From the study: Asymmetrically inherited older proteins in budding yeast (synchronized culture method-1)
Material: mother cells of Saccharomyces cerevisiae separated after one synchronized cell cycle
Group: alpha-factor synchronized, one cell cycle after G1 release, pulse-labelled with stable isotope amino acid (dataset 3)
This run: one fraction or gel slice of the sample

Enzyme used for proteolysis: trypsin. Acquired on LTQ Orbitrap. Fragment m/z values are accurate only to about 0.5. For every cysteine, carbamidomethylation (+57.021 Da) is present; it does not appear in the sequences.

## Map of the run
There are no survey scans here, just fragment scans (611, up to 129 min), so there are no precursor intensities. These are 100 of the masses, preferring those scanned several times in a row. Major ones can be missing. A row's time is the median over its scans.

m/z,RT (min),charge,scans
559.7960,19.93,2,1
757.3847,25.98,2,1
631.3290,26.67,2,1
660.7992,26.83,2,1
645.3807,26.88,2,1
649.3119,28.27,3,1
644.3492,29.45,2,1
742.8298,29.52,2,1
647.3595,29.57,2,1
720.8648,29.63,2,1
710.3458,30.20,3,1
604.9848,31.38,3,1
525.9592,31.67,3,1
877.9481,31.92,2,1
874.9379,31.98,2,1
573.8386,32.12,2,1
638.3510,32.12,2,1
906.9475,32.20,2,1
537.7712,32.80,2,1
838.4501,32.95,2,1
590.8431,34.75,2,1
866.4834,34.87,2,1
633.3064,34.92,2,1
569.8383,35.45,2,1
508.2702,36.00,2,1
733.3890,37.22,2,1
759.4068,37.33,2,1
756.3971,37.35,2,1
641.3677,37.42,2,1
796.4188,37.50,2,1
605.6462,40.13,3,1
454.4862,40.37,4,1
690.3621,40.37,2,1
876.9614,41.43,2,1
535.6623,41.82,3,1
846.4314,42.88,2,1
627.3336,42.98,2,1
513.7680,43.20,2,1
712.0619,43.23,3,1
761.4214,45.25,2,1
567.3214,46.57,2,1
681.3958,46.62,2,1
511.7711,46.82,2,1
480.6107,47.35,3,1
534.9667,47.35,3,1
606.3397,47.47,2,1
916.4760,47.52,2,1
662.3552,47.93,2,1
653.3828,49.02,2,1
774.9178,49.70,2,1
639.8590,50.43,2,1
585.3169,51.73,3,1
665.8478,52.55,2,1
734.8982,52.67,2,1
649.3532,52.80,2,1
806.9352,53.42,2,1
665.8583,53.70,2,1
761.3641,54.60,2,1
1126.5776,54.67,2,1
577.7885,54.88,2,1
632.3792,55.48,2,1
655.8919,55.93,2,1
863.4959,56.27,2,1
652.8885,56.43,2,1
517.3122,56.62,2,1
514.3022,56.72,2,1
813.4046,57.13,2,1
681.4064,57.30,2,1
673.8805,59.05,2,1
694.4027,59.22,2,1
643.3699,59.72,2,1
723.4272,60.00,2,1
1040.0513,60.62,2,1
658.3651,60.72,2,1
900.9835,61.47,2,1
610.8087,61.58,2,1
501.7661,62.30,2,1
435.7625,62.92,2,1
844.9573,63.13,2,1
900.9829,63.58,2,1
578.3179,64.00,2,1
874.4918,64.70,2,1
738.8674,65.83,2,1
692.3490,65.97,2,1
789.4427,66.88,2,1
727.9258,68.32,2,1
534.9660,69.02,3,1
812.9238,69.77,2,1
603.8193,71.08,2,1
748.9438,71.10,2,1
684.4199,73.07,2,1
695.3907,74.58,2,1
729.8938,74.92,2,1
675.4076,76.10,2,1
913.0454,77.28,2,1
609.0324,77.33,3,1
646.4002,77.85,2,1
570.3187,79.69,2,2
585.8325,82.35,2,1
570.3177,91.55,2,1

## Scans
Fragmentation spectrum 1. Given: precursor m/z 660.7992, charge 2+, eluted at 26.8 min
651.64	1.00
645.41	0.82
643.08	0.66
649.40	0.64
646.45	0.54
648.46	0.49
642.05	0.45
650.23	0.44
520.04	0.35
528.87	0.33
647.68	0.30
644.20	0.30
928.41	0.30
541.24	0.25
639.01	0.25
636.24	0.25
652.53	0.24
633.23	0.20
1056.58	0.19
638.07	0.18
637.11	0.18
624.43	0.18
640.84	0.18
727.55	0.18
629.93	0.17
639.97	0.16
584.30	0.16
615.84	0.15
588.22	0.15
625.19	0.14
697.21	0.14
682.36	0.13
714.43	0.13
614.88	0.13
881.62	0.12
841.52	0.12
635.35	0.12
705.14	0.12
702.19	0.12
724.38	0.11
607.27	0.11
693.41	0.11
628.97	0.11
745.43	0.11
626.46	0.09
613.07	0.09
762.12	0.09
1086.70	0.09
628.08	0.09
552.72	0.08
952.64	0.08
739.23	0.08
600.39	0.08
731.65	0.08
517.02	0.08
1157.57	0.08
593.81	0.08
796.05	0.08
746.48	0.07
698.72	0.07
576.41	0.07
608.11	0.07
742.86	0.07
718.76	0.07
First choice: YTQSNSVCYAK - 99%
Fragment annotation:
- 528.87: y9 2+
- 541.24: y4
- 576.41: b5-H2O
- 651.64: parent-H2O 2+
- 727.55: y6
- 841.52: y7
- 928.41: y8
- 1056.58: y9

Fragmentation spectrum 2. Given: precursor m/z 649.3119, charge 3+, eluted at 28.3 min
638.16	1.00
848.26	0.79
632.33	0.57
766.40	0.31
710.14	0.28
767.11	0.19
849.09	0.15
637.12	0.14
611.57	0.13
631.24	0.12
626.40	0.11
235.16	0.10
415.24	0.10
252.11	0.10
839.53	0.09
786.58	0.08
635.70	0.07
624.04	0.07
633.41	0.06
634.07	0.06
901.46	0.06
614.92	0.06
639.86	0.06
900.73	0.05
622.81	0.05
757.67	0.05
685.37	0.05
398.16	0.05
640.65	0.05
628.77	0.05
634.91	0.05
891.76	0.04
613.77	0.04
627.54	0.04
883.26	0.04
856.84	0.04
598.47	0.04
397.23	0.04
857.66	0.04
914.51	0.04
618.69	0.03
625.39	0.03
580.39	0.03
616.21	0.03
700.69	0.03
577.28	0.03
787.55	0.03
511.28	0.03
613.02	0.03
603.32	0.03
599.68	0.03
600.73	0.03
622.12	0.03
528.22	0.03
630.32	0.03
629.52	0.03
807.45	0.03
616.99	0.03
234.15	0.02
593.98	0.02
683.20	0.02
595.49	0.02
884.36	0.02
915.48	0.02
First choice: NHYITASNMQTSHQVSK - 99%
Fragment annotation:
- 235.16: b2-NH3
- 252.11: b2
- 397.23: b3-H2O
- 415.24: b3
- 528.22: b4
- 598.47: y5
- 611.57: y16 3+
- 631.24: b11 2+
- 685.37: y6
- 710.14: y13 2+
- 766.40: y14 2+
- 786.58: y7
- 848.26: y15 2+
- 901.46: b8
- 914.51: y8
- 915.48: y8 13C

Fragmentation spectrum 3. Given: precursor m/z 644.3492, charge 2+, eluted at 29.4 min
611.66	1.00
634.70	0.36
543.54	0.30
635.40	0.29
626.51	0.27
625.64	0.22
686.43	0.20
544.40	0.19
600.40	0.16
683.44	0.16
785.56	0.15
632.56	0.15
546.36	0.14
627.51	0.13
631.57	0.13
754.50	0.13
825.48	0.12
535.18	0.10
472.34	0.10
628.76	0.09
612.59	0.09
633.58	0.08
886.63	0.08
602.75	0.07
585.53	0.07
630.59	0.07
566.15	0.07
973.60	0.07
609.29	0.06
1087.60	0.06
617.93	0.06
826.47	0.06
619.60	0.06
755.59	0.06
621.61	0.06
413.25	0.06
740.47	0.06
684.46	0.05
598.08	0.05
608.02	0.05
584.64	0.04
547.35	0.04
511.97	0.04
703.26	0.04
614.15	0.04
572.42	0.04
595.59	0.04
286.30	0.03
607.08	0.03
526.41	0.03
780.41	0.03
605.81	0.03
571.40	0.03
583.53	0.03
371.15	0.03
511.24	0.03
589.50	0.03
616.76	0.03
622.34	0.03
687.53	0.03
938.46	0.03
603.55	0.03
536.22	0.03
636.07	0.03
First choice: SLNSTVTITHSK - 99%
Fragment annotation:
- 472.34: y4
- 585.53: y5
- 635.40: parent-H2O 2+
- 686.43: y6 or b7-NH3
- 785.56: y7
- 886.63: y8
- 973.60: y9
- 1087.60: y10

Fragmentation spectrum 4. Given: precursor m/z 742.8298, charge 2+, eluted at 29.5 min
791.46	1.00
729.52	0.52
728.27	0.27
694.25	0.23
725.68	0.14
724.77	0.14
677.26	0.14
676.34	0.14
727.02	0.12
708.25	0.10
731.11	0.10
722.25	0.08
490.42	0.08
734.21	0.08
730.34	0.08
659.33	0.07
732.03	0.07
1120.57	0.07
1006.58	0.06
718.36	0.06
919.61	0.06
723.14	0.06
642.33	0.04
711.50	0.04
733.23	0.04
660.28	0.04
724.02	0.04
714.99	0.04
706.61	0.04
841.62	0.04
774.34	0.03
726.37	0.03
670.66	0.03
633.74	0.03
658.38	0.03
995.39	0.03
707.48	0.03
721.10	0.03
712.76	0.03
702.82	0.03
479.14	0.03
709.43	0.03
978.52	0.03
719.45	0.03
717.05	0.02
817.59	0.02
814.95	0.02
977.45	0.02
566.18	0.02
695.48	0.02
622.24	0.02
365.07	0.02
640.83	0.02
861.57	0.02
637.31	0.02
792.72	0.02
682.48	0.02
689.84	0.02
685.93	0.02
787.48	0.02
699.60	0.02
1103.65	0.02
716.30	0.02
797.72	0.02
First choice: NSYNSQPGFNNSR - 99%
Fragment annotation:
- 479.14: b4
- 490.42: y4
- 566.18: b5
- 637.31: y5
- 676.34: b6-H2O or y6-H2O
- 677.26: b6-NH3 or y6-NH3
- 694.25: b6 or y6
- 791.46: y7
- 919.61: y8
- 977.45: b9-H2O
- 978.52: b9-NH3
- 995.39: b9
- 1006.58: y9
- 1120.57: y10

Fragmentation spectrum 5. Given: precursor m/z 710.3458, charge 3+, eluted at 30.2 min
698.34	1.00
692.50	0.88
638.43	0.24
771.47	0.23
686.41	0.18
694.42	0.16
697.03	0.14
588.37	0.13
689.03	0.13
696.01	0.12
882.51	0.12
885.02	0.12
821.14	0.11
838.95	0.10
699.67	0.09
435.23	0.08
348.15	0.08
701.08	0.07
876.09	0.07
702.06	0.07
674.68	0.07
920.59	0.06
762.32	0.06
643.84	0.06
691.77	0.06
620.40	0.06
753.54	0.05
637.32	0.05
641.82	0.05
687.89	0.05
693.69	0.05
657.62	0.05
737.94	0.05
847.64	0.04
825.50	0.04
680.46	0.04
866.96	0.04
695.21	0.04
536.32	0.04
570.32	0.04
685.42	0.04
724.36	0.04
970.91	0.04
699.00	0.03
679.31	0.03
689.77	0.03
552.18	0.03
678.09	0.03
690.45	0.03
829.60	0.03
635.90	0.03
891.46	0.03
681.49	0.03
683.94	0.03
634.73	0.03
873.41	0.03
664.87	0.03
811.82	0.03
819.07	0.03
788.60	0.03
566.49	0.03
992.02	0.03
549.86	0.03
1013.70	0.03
First choice: STTAGAVPSAATTSTTSTTSNSK - 99%
Fragment annotation:
- 348.15: y3
- 435.23: y4
- 536.32: y5
- 570.32: b7-H2O
- 588.37: b7
- 637.32: y6
- 685.42: b8
- 694.42: b16-H2O 2+
- 724.36: y7
- 771.47: y16 2+
- 821.14: y17 2+
- 838.95: b19-H2O 2+
- 882.51: b20-H2O 2+
- 885.02: y19 2+
- 920.59: y20 2+

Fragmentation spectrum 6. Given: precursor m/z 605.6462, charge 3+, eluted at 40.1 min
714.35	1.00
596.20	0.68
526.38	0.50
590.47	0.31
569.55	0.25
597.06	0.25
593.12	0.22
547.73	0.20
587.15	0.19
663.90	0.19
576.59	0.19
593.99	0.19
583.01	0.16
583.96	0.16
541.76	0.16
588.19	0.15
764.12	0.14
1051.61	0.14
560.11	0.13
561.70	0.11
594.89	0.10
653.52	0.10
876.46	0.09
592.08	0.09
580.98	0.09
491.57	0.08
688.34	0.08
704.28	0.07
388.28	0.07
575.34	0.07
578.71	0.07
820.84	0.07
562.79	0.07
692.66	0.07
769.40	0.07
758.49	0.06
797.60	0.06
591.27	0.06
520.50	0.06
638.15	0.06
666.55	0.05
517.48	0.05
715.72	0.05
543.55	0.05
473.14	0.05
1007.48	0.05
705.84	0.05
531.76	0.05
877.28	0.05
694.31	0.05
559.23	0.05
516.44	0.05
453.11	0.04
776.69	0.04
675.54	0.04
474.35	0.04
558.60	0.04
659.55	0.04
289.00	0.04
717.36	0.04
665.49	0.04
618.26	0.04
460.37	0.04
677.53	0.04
First choice: SSNVTFKPPVTHDMVR - 99%
Fragment annotation:
- 289.00: b3
- 526.38: y9 2+
- 547.73: y14 3+ or b15 3+
- 590.47: y10 2+
- 618.26: b6-H2O
- 663.90: y11 2+
- 714.35: y12 2+
- 758.49: y6
- 764.12: y13 2+
- 1051.61: y9

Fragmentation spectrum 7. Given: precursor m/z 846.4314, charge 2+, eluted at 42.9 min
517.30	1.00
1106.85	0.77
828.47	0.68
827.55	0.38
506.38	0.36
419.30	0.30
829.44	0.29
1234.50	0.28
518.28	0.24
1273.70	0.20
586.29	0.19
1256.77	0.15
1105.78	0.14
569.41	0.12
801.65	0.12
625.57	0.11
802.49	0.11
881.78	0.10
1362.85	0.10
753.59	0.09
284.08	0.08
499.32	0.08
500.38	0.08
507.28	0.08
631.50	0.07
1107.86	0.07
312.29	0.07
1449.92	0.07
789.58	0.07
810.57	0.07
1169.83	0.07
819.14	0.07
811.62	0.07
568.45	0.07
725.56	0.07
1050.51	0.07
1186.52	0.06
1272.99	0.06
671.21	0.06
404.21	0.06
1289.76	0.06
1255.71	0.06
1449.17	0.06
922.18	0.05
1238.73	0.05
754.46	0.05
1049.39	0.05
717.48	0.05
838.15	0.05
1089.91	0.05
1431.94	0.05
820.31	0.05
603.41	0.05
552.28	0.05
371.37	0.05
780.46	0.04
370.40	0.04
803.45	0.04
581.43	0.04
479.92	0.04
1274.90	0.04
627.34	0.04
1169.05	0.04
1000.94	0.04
First choice: NQSQQPQQQLSPFR[Label:13C(6)] - 99%
Fragment annotation:
- 312.29: b3-H2O
- 568.45: b5-H2O
- 569.41: b5-NH3
- 586.29: b5
- 625.57: y5
- 725.56: y12 2+
- 753.59: y6
- 754.46: y6 13C
- 789.58: y13 2+
- 881.78: y7
- 1050.51: b9-NH3
- 1106.85: y9
- 1107.86: y9 13C
- 1234.50: y10
- 1362.85: y11
- 1431.94: y12-H2O
- 1449.92: y12

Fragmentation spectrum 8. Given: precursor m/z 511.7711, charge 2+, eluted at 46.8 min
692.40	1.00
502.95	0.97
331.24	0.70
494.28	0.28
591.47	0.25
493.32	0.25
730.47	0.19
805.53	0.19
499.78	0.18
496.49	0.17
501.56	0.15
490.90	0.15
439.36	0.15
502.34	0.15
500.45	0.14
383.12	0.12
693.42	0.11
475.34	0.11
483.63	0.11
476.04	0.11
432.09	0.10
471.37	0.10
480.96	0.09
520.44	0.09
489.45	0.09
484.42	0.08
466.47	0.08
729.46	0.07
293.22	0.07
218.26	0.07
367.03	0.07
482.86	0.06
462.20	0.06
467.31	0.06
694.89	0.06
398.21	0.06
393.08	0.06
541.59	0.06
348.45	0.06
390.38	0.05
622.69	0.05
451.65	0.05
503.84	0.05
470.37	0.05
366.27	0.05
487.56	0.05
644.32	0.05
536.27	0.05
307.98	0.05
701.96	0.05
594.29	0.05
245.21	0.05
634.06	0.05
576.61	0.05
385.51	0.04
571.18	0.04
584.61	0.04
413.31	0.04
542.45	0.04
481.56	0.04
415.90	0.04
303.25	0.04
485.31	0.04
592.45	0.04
First choice: CGITAPYLK - 90%
Fragment annotation:
- 218.26: b2
- 303.25: a3
- 331.24: b3
- 432.09: b4 or y8 2+
- 502.95: parent-H2O 2+
- 520.44: y4
- 591.47: y5
- 592.45: y5 13C
- 692.40: y6
- 693.42: y6 13C
- 805.53: y7

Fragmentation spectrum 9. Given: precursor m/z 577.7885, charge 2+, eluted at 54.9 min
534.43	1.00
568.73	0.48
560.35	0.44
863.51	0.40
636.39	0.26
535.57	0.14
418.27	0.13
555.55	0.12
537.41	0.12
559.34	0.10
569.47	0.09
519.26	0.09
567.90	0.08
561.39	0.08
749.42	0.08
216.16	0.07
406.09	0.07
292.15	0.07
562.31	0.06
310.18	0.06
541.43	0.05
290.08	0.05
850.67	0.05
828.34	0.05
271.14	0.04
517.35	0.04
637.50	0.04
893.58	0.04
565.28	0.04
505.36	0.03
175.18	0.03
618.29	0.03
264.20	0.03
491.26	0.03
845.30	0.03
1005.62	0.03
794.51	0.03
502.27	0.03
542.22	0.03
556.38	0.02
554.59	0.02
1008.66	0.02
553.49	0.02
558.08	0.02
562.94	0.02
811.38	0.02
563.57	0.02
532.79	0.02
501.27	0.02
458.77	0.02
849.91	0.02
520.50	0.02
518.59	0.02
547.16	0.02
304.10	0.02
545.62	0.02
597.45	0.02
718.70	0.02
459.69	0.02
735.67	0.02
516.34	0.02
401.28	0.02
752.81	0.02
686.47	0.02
First choice: CMNIVNIYK - 99%
Fragment annotation:
- 264.20: a2
- 310.18: y2
- 406.09: b3
- 491.26: a4
- 501.27: b4-H2O
- 502.27: b4-NH3
- 519.26: b4
- 537.41: y4
- 568.73: parent-H2O 2+
- 618.29: b5
- 636.39: y5
- 637.50: y5 13C
- 749.42: y6
- 828.34: b7-NH3
- 845.30: b7
- 863.51: y7

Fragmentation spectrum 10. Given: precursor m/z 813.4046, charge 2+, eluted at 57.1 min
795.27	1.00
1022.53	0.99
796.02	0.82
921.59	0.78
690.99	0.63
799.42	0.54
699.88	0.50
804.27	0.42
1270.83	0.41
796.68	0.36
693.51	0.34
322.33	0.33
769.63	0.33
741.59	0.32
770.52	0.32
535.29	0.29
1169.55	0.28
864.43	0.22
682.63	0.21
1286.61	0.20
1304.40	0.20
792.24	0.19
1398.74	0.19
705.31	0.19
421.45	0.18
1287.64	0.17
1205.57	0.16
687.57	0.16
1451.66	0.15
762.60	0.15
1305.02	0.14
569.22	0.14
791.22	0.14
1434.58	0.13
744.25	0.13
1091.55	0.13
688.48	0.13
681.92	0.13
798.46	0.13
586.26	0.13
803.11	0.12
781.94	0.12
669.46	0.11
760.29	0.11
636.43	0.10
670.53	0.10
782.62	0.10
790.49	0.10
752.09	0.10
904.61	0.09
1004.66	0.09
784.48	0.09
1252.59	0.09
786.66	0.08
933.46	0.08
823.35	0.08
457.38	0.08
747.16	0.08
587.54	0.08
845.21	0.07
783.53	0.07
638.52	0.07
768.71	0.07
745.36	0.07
First choice: NIQTFTGGNGTNVFR - 99%
Fragment annotation:
- 322.33: y2
- 421.45: y3
- 457.38: b4
- 535.29: y4
- 586.26: b5-H2O
- 587.54: b5-NH3
- 636.43: y5
- 687.57: b6-H2O
- 693.51: y6
- 699.88: y13 2+
- 705.31: b6
- 762.60: b7
- 790.49: y7-NH3
- 804.27: parent-H2O 2+
- 864.43: y8
- 921.59: y9
- 933.46: b9
- 1022.53: y10
- 1091.55: b11
- 1169.55: y11
- 1205.57: b12
- 1252.59: y12-H2O
- 1270.83: y12
- 1286.61: b13-H2O
- 1398.74: y13
- 1434.58: b14-NH3
- 1451.66: b14

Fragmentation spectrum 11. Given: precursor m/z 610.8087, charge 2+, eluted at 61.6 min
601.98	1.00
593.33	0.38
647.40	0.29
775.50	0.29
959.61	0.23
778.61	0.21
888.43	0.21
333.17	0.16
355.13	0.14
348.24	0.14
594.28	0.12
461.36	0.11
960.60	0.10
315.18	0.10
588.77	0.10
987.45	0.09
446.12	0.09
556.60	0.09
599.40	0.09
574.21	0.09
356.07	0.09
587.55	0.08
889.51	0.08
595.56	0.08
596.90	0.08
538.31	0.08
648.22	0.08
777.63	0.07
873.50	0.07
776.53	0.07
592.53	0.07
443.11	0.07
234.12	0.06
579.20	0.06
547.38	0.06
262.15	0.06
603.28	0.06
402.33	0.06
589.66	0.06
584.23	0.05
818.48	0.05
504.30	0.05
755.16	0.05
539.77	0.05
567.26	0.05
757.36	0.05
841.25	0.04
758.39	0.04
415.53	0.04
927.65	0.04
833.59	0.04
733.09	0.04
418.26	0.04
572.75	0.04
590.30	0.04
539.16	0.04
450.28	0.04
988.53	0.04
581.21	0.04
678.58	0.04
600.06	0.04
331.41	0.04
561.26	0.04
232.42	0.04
First choice: CTALQWLNSK - 99%
Fragment annotation:
- 262.15: b2
- 315.18: b3-H2O
- 333.17: b3
- 348.24: y3
- 418.26: a4
- 446.12: b4
- 461.36: y4
- 574.21: b5
- 601.98: parent-H2O 2+
- 647.40: y5
- 648.22: y5 13C
- 757.36: y6-H2O
- 775.50: y6
- 776.53: y6 13C
- 873.50: b7
- 888.43: y7
- 889.51: y7 13C
- 959.61: y8
- 960.60: y8 13C
- 987.45: b8
- 988.53: b8 13C

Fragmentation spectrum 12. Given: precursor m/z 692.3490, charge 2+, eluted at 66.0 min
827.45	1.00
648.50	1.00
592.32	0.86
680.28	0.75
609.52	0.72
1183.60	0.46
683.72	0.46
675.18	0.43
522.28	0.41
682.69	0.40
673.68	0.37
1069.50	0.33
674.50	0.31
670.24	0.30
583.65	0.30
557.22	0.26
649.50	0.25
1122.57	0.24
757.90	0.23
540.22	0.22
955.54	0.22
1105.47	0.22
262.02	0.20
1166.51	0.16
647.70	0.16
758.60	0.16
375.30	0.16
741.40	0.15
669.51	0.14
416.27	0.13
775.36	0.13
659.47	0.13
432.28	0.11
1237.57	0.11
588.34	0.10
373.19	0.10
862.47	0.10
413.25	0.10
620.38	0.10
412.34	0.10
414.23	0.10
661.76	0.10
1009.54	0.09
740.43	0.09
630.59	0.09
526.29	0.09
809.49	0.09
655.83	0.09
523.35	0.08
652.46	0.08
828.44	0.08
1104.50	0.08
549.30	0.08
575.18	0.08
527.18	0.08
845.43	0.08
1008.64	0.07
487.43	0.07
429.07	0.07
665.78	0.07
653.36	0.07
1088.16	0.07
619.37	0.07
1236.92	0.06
First choice: SLNNQFASFIDK - 99%
Fragment annotation:
- 262.02: y2
- 375.30: y3
- 429.07: b4
- 522.28: y4
- 523.35: y4 13C
- 540.22: b5-NH3
- 557.22: b5
- 592.32: y10 2+ or y5-NH3
- 609.52: y5
- 680.28: y6
- 683.72: parent-H2O 2+
- 775.36: b7
- 827.45: y7
- 828.44: y7 13C
- 845.43: b8-NH3
- 862.47: b8
- 955.54: y8
- 1009.54: b9
- 1069.50: y9
- 1104.50: b10-H2O
- 1105.47: b10-NH3
- 1122.57: b10
- 1166.51: y10-NH3
- 1183.60: y10
- 1237.57: b11

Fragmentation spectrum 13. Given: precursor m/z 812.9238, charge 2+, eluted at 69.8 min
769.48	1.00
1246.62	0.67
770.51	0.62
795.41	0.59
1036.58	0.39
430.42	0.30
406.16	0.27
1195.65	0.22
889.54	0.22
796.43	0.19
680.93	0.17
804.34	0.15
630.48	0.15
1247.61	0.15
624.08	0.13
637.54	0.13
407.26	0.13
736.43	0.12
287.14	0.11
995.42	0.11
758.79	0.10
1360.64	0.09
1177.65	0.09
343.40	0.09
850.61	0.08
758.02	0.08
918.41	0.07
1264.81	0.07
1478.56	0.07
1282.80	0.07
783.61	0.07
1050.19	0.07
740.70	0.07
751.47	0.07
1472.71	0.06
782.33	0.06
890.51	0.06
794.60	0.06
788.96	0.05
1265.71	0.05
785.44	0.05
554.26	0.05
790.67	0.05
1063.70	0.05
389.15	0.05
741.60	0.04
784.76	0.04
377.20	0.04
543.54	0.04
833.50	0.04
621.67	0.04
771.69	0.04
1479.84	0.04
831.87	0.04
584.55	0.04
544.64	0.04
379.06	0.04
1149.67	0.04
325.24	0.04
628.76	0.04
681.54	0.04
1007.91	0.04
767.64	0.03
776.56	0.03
First choice: YTNPLFMQSISPVK - 99%
Fragment annotation:
- 325.24: y3-H2O
- 343.40: y3
- 379.06: b3
- 430.42: y4
- 543.54: y5
- 624.08: y11 2+
- 630.48: y6
- 680.93: y12 2+
- 736.43: b6
- 758.79: y7
- 850.61: b7-NH3
- 889.54: y8
- 890.51: y8 13C
- 995.42: b8
- 1036.58: y9
- 1149.67: y10
- 1177.65: b10-H2O
- 1195.65: b10
- 1246.62: y11
- 1247.61: y11 13C
- 1264.81: b11-H2O
- 1282.80: b11
- 1360.64: y12

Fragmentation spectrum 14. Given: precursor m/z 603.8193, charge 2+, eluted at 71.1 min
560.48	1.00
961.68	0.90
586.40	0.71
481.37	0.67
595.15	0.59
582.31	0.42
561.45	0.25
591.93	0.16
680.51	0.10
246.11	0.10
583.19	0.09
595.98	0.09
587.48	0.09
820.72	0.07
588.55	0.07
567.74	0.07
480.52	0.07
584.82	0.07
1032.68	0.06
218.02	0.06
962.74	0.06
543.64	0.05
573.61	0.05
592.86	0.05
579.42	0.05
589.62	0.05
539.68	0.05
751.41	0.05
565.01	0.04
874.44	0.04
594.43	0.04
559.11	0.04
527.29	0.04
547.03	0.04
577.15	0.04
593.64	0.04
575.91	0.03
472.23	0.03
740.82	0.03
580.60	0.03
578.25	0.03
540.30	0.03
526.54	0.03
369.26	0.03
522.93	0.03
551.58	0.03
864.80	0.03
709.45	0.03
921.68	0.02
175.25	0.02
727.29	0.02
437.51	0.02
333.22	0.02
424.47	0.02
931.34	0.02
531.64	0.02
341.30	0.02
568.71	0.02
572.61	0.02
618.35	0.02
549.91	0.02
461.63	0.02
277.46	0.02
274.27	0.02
First choice: NMPIASIFGTR - 99%
Fragment annotation:
- 175.25: y1
- 246.11: b2
- 333.22: y3
- 480.52: y4
- 481.37: y9 2+
- 527.29: b5
- 595.15: parent-H2O 2+
- 680.51: y6
- 709.45: b7-H2O
- 751.41: y7
- 874.44: b8
- 961.68: y9
- 962.74: y9 13C
- 1032.68: b10

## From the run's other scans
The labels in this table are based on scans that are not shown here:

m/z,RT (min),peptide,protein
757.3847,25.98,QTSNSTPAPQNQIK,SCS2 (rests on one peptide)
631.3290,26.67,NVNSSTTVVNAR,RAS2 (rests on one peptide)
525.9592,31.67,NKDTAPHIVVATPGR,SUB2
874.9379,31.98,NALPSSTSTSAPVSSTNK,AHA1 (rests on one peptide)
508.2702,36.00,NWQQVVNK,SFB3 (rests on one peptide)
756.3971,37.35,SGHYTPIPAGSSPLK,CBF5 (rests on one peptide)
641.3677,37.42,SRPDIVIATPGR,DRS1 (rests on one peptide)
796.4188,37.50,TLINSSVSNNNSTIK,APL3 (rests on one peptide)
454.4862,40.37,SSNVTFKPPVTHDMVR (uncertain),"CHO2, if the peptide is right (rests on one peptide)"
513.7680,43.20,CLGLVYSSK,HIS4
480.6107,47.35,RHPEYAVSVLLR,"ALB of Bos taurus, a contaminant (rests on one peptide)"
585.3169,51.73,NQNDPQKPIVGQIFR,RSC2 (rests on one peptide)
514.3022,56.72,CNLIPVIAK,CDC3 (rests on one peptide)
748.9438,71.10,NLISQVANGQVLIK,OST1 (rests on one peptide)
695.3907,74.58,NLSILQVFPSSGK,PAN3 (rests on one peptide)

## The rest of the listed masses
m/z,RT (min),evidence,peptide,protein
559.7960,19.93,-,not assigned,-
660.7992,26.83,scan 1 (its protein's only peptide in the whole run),YTQSNSVCYAK,ADE16 (rests on one peptide)
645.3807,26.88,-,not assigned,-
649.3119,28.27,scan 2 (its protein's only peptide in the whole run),NHYITASNMQTSHQVSK,FRK1 (rests on one peptide)
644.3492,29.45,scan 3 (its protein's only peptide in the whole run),SLNSTVTITHSK,ADE3 (rests on one peptide)
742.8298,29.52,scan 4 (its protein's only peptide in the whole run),NSYNSQPGFNNSR,RAT1 (rests on one peptide)
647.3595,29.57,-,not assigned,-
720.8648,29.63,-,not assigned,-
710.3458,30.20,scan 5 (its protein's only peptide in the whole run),STTAGAVPSAATTSTTSTTSNSK,TPD3 (rests on one peptide)
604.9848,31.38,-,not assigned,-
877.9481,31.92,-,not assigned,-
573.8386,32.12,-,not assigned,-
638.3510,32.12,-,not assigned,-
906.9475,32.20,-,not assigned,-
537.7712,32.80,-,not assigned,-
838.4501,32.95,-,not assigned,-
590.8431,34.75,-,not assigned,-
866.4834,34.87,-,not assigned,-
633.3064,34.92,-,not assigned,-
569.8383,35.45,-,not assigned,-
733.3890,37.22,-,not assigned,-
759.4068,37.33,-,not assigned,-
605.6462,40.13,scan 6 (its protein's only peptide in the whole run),SSNVTFKPPVTHDMVR,CHO2 (rests on one peptide)
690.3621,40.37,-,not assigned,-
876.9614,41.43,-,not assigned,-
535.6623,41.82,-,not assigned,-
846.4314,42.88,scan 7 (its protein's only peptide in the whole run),NQSQQPQQQLSPFR[Label:13C(6)],SSD1 (rests on one peptide)
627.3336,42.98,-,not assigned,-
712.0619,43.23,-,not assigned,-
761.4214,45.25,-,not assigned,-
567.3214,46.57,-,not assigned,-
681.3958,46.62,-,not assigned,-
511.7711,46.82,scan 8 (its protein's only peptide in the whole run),CGITAPYLK,APD1 (rests on one peptide)
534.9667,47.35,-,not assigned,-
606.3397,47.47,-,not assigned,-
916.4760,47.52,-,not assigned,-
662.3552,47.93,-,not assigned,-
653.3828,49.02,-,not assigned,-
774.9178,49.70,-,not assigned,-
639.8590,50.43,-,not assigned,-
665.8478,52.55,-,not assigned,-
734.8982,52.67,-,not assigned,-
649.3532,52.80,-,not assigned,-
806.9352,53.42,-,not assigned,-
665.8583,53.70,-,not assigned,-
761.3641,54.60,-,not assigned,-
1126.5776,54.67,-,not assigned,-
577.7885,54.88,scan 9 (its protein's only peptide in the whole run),CMNIVNIYK,CPA2 (rests on one peptide)
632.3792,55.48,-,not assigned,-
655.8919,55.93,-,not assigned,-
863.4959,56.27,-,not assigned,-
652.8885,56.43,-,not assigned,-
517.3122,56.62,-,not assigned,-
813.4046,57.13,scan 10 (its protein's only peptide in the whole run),NIQTFTGGNGTNVFR,YGR210C (rests on one peptide)
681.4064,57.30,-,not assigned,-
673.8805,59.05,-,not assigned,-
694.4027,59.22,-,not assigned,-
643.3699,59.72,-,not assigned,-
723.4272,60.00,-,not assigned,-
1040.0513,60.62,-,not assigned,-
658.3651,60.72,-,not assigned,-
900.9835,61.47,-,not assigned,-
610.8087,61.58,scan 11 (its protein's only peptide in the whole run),CTALQWLNSK,LAP2 (rests on one peptide)
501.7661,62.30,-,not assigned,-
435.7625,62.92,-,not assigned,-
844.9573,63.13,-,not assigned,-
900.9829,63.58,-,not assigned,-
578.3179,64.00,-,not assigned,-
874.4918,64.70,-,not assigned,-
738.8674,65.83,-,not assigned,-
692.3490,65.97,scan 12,SLNNQFASFIDK,"KRT1 of Homo sapiens (or a close relative), a contaminant"
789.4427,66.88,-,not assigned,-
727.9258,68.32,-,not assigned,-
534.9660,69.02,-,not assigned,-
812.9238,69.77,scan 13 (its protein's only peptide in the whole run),YTNPLFMQSISPVK,PHO88 (rests on one peptide)
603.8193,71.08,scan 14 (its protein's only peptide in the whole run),NMPIASIFGTR,YOR385W (rests on one peptide)
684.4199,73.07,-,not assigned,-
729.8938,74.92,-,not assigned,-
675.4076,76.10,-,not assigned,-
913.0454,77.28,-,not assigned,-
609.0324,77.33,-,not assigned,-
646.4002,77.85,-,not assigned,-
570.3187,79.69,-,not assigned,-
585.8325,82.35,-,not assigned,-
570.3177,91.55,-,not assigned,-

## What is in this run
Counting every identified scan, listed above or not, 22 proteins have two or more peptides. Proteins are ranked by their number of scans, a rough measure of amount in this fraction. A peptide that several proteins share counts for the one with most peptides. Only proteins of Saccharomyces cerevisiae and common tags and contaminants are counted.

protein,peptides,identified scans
"Pyruvate decarboxylase isozyme 1 (PDC1, P06169)",3,23
"Small ribosomal subunit protein uS17A (RPS11A, P0CX47)",2,15
"Pyruvate kinase 1 (CDC19, P00549)",2,11
"Polyadenylate-binding protein, cytoplasmic and nuclear (PAB1, P04147)",2,6
"Large ribosomal subunit protein uL4A (RPL4A, P10664)",2,5
"Fatty acid synthase subunit beta (FAS1, P07149)",3,4
"Nucleoporin NUP2 (NUP2, P32499)",3,3
"ATP-dependent RNA helicase SUB2 (SUB2, Q07478)",2,3
"Nucleoside diphosphate kinase (YNK1, P36010)",2,2
"Protein SMY2 (SMY2, P32909)",2,2
"T-complex protein 1 subunit alpha (TCP1, P12612)",2,2
"Protein transport protein SEC31 (SEC31, P38968)",2,2
"Nucleoporin NSP1 (NSP1, P14907)",2,2
"Phosphoglycerate mutase 1 (GPM1, P00950)",2,2
"Histidine biosynthesis trifunctional protein (HIS4, P00815)",2,2
"Asparagine--tRNA ligase, cytoplasmic (DED81, P38707)",2,2
"Transketolase 1 (TKL1, P23254)",2,2
"Sterol esterase 2 (YEH2, Q07950)",2,2
"Isoleucine--tRNA ligase, cytoplasmic (ILS1, P09436)",2,2
"Large ribosomal subunit protein eL21A (RPL21A, Q02753) (or a close relative)",2,2
"Cell division control protein 48 (CDC48, P25694)",2,2
"Keratin, type II cytoskeletal 1 (KRT1, P04264, Homo sapiens), a common contaminant",2,2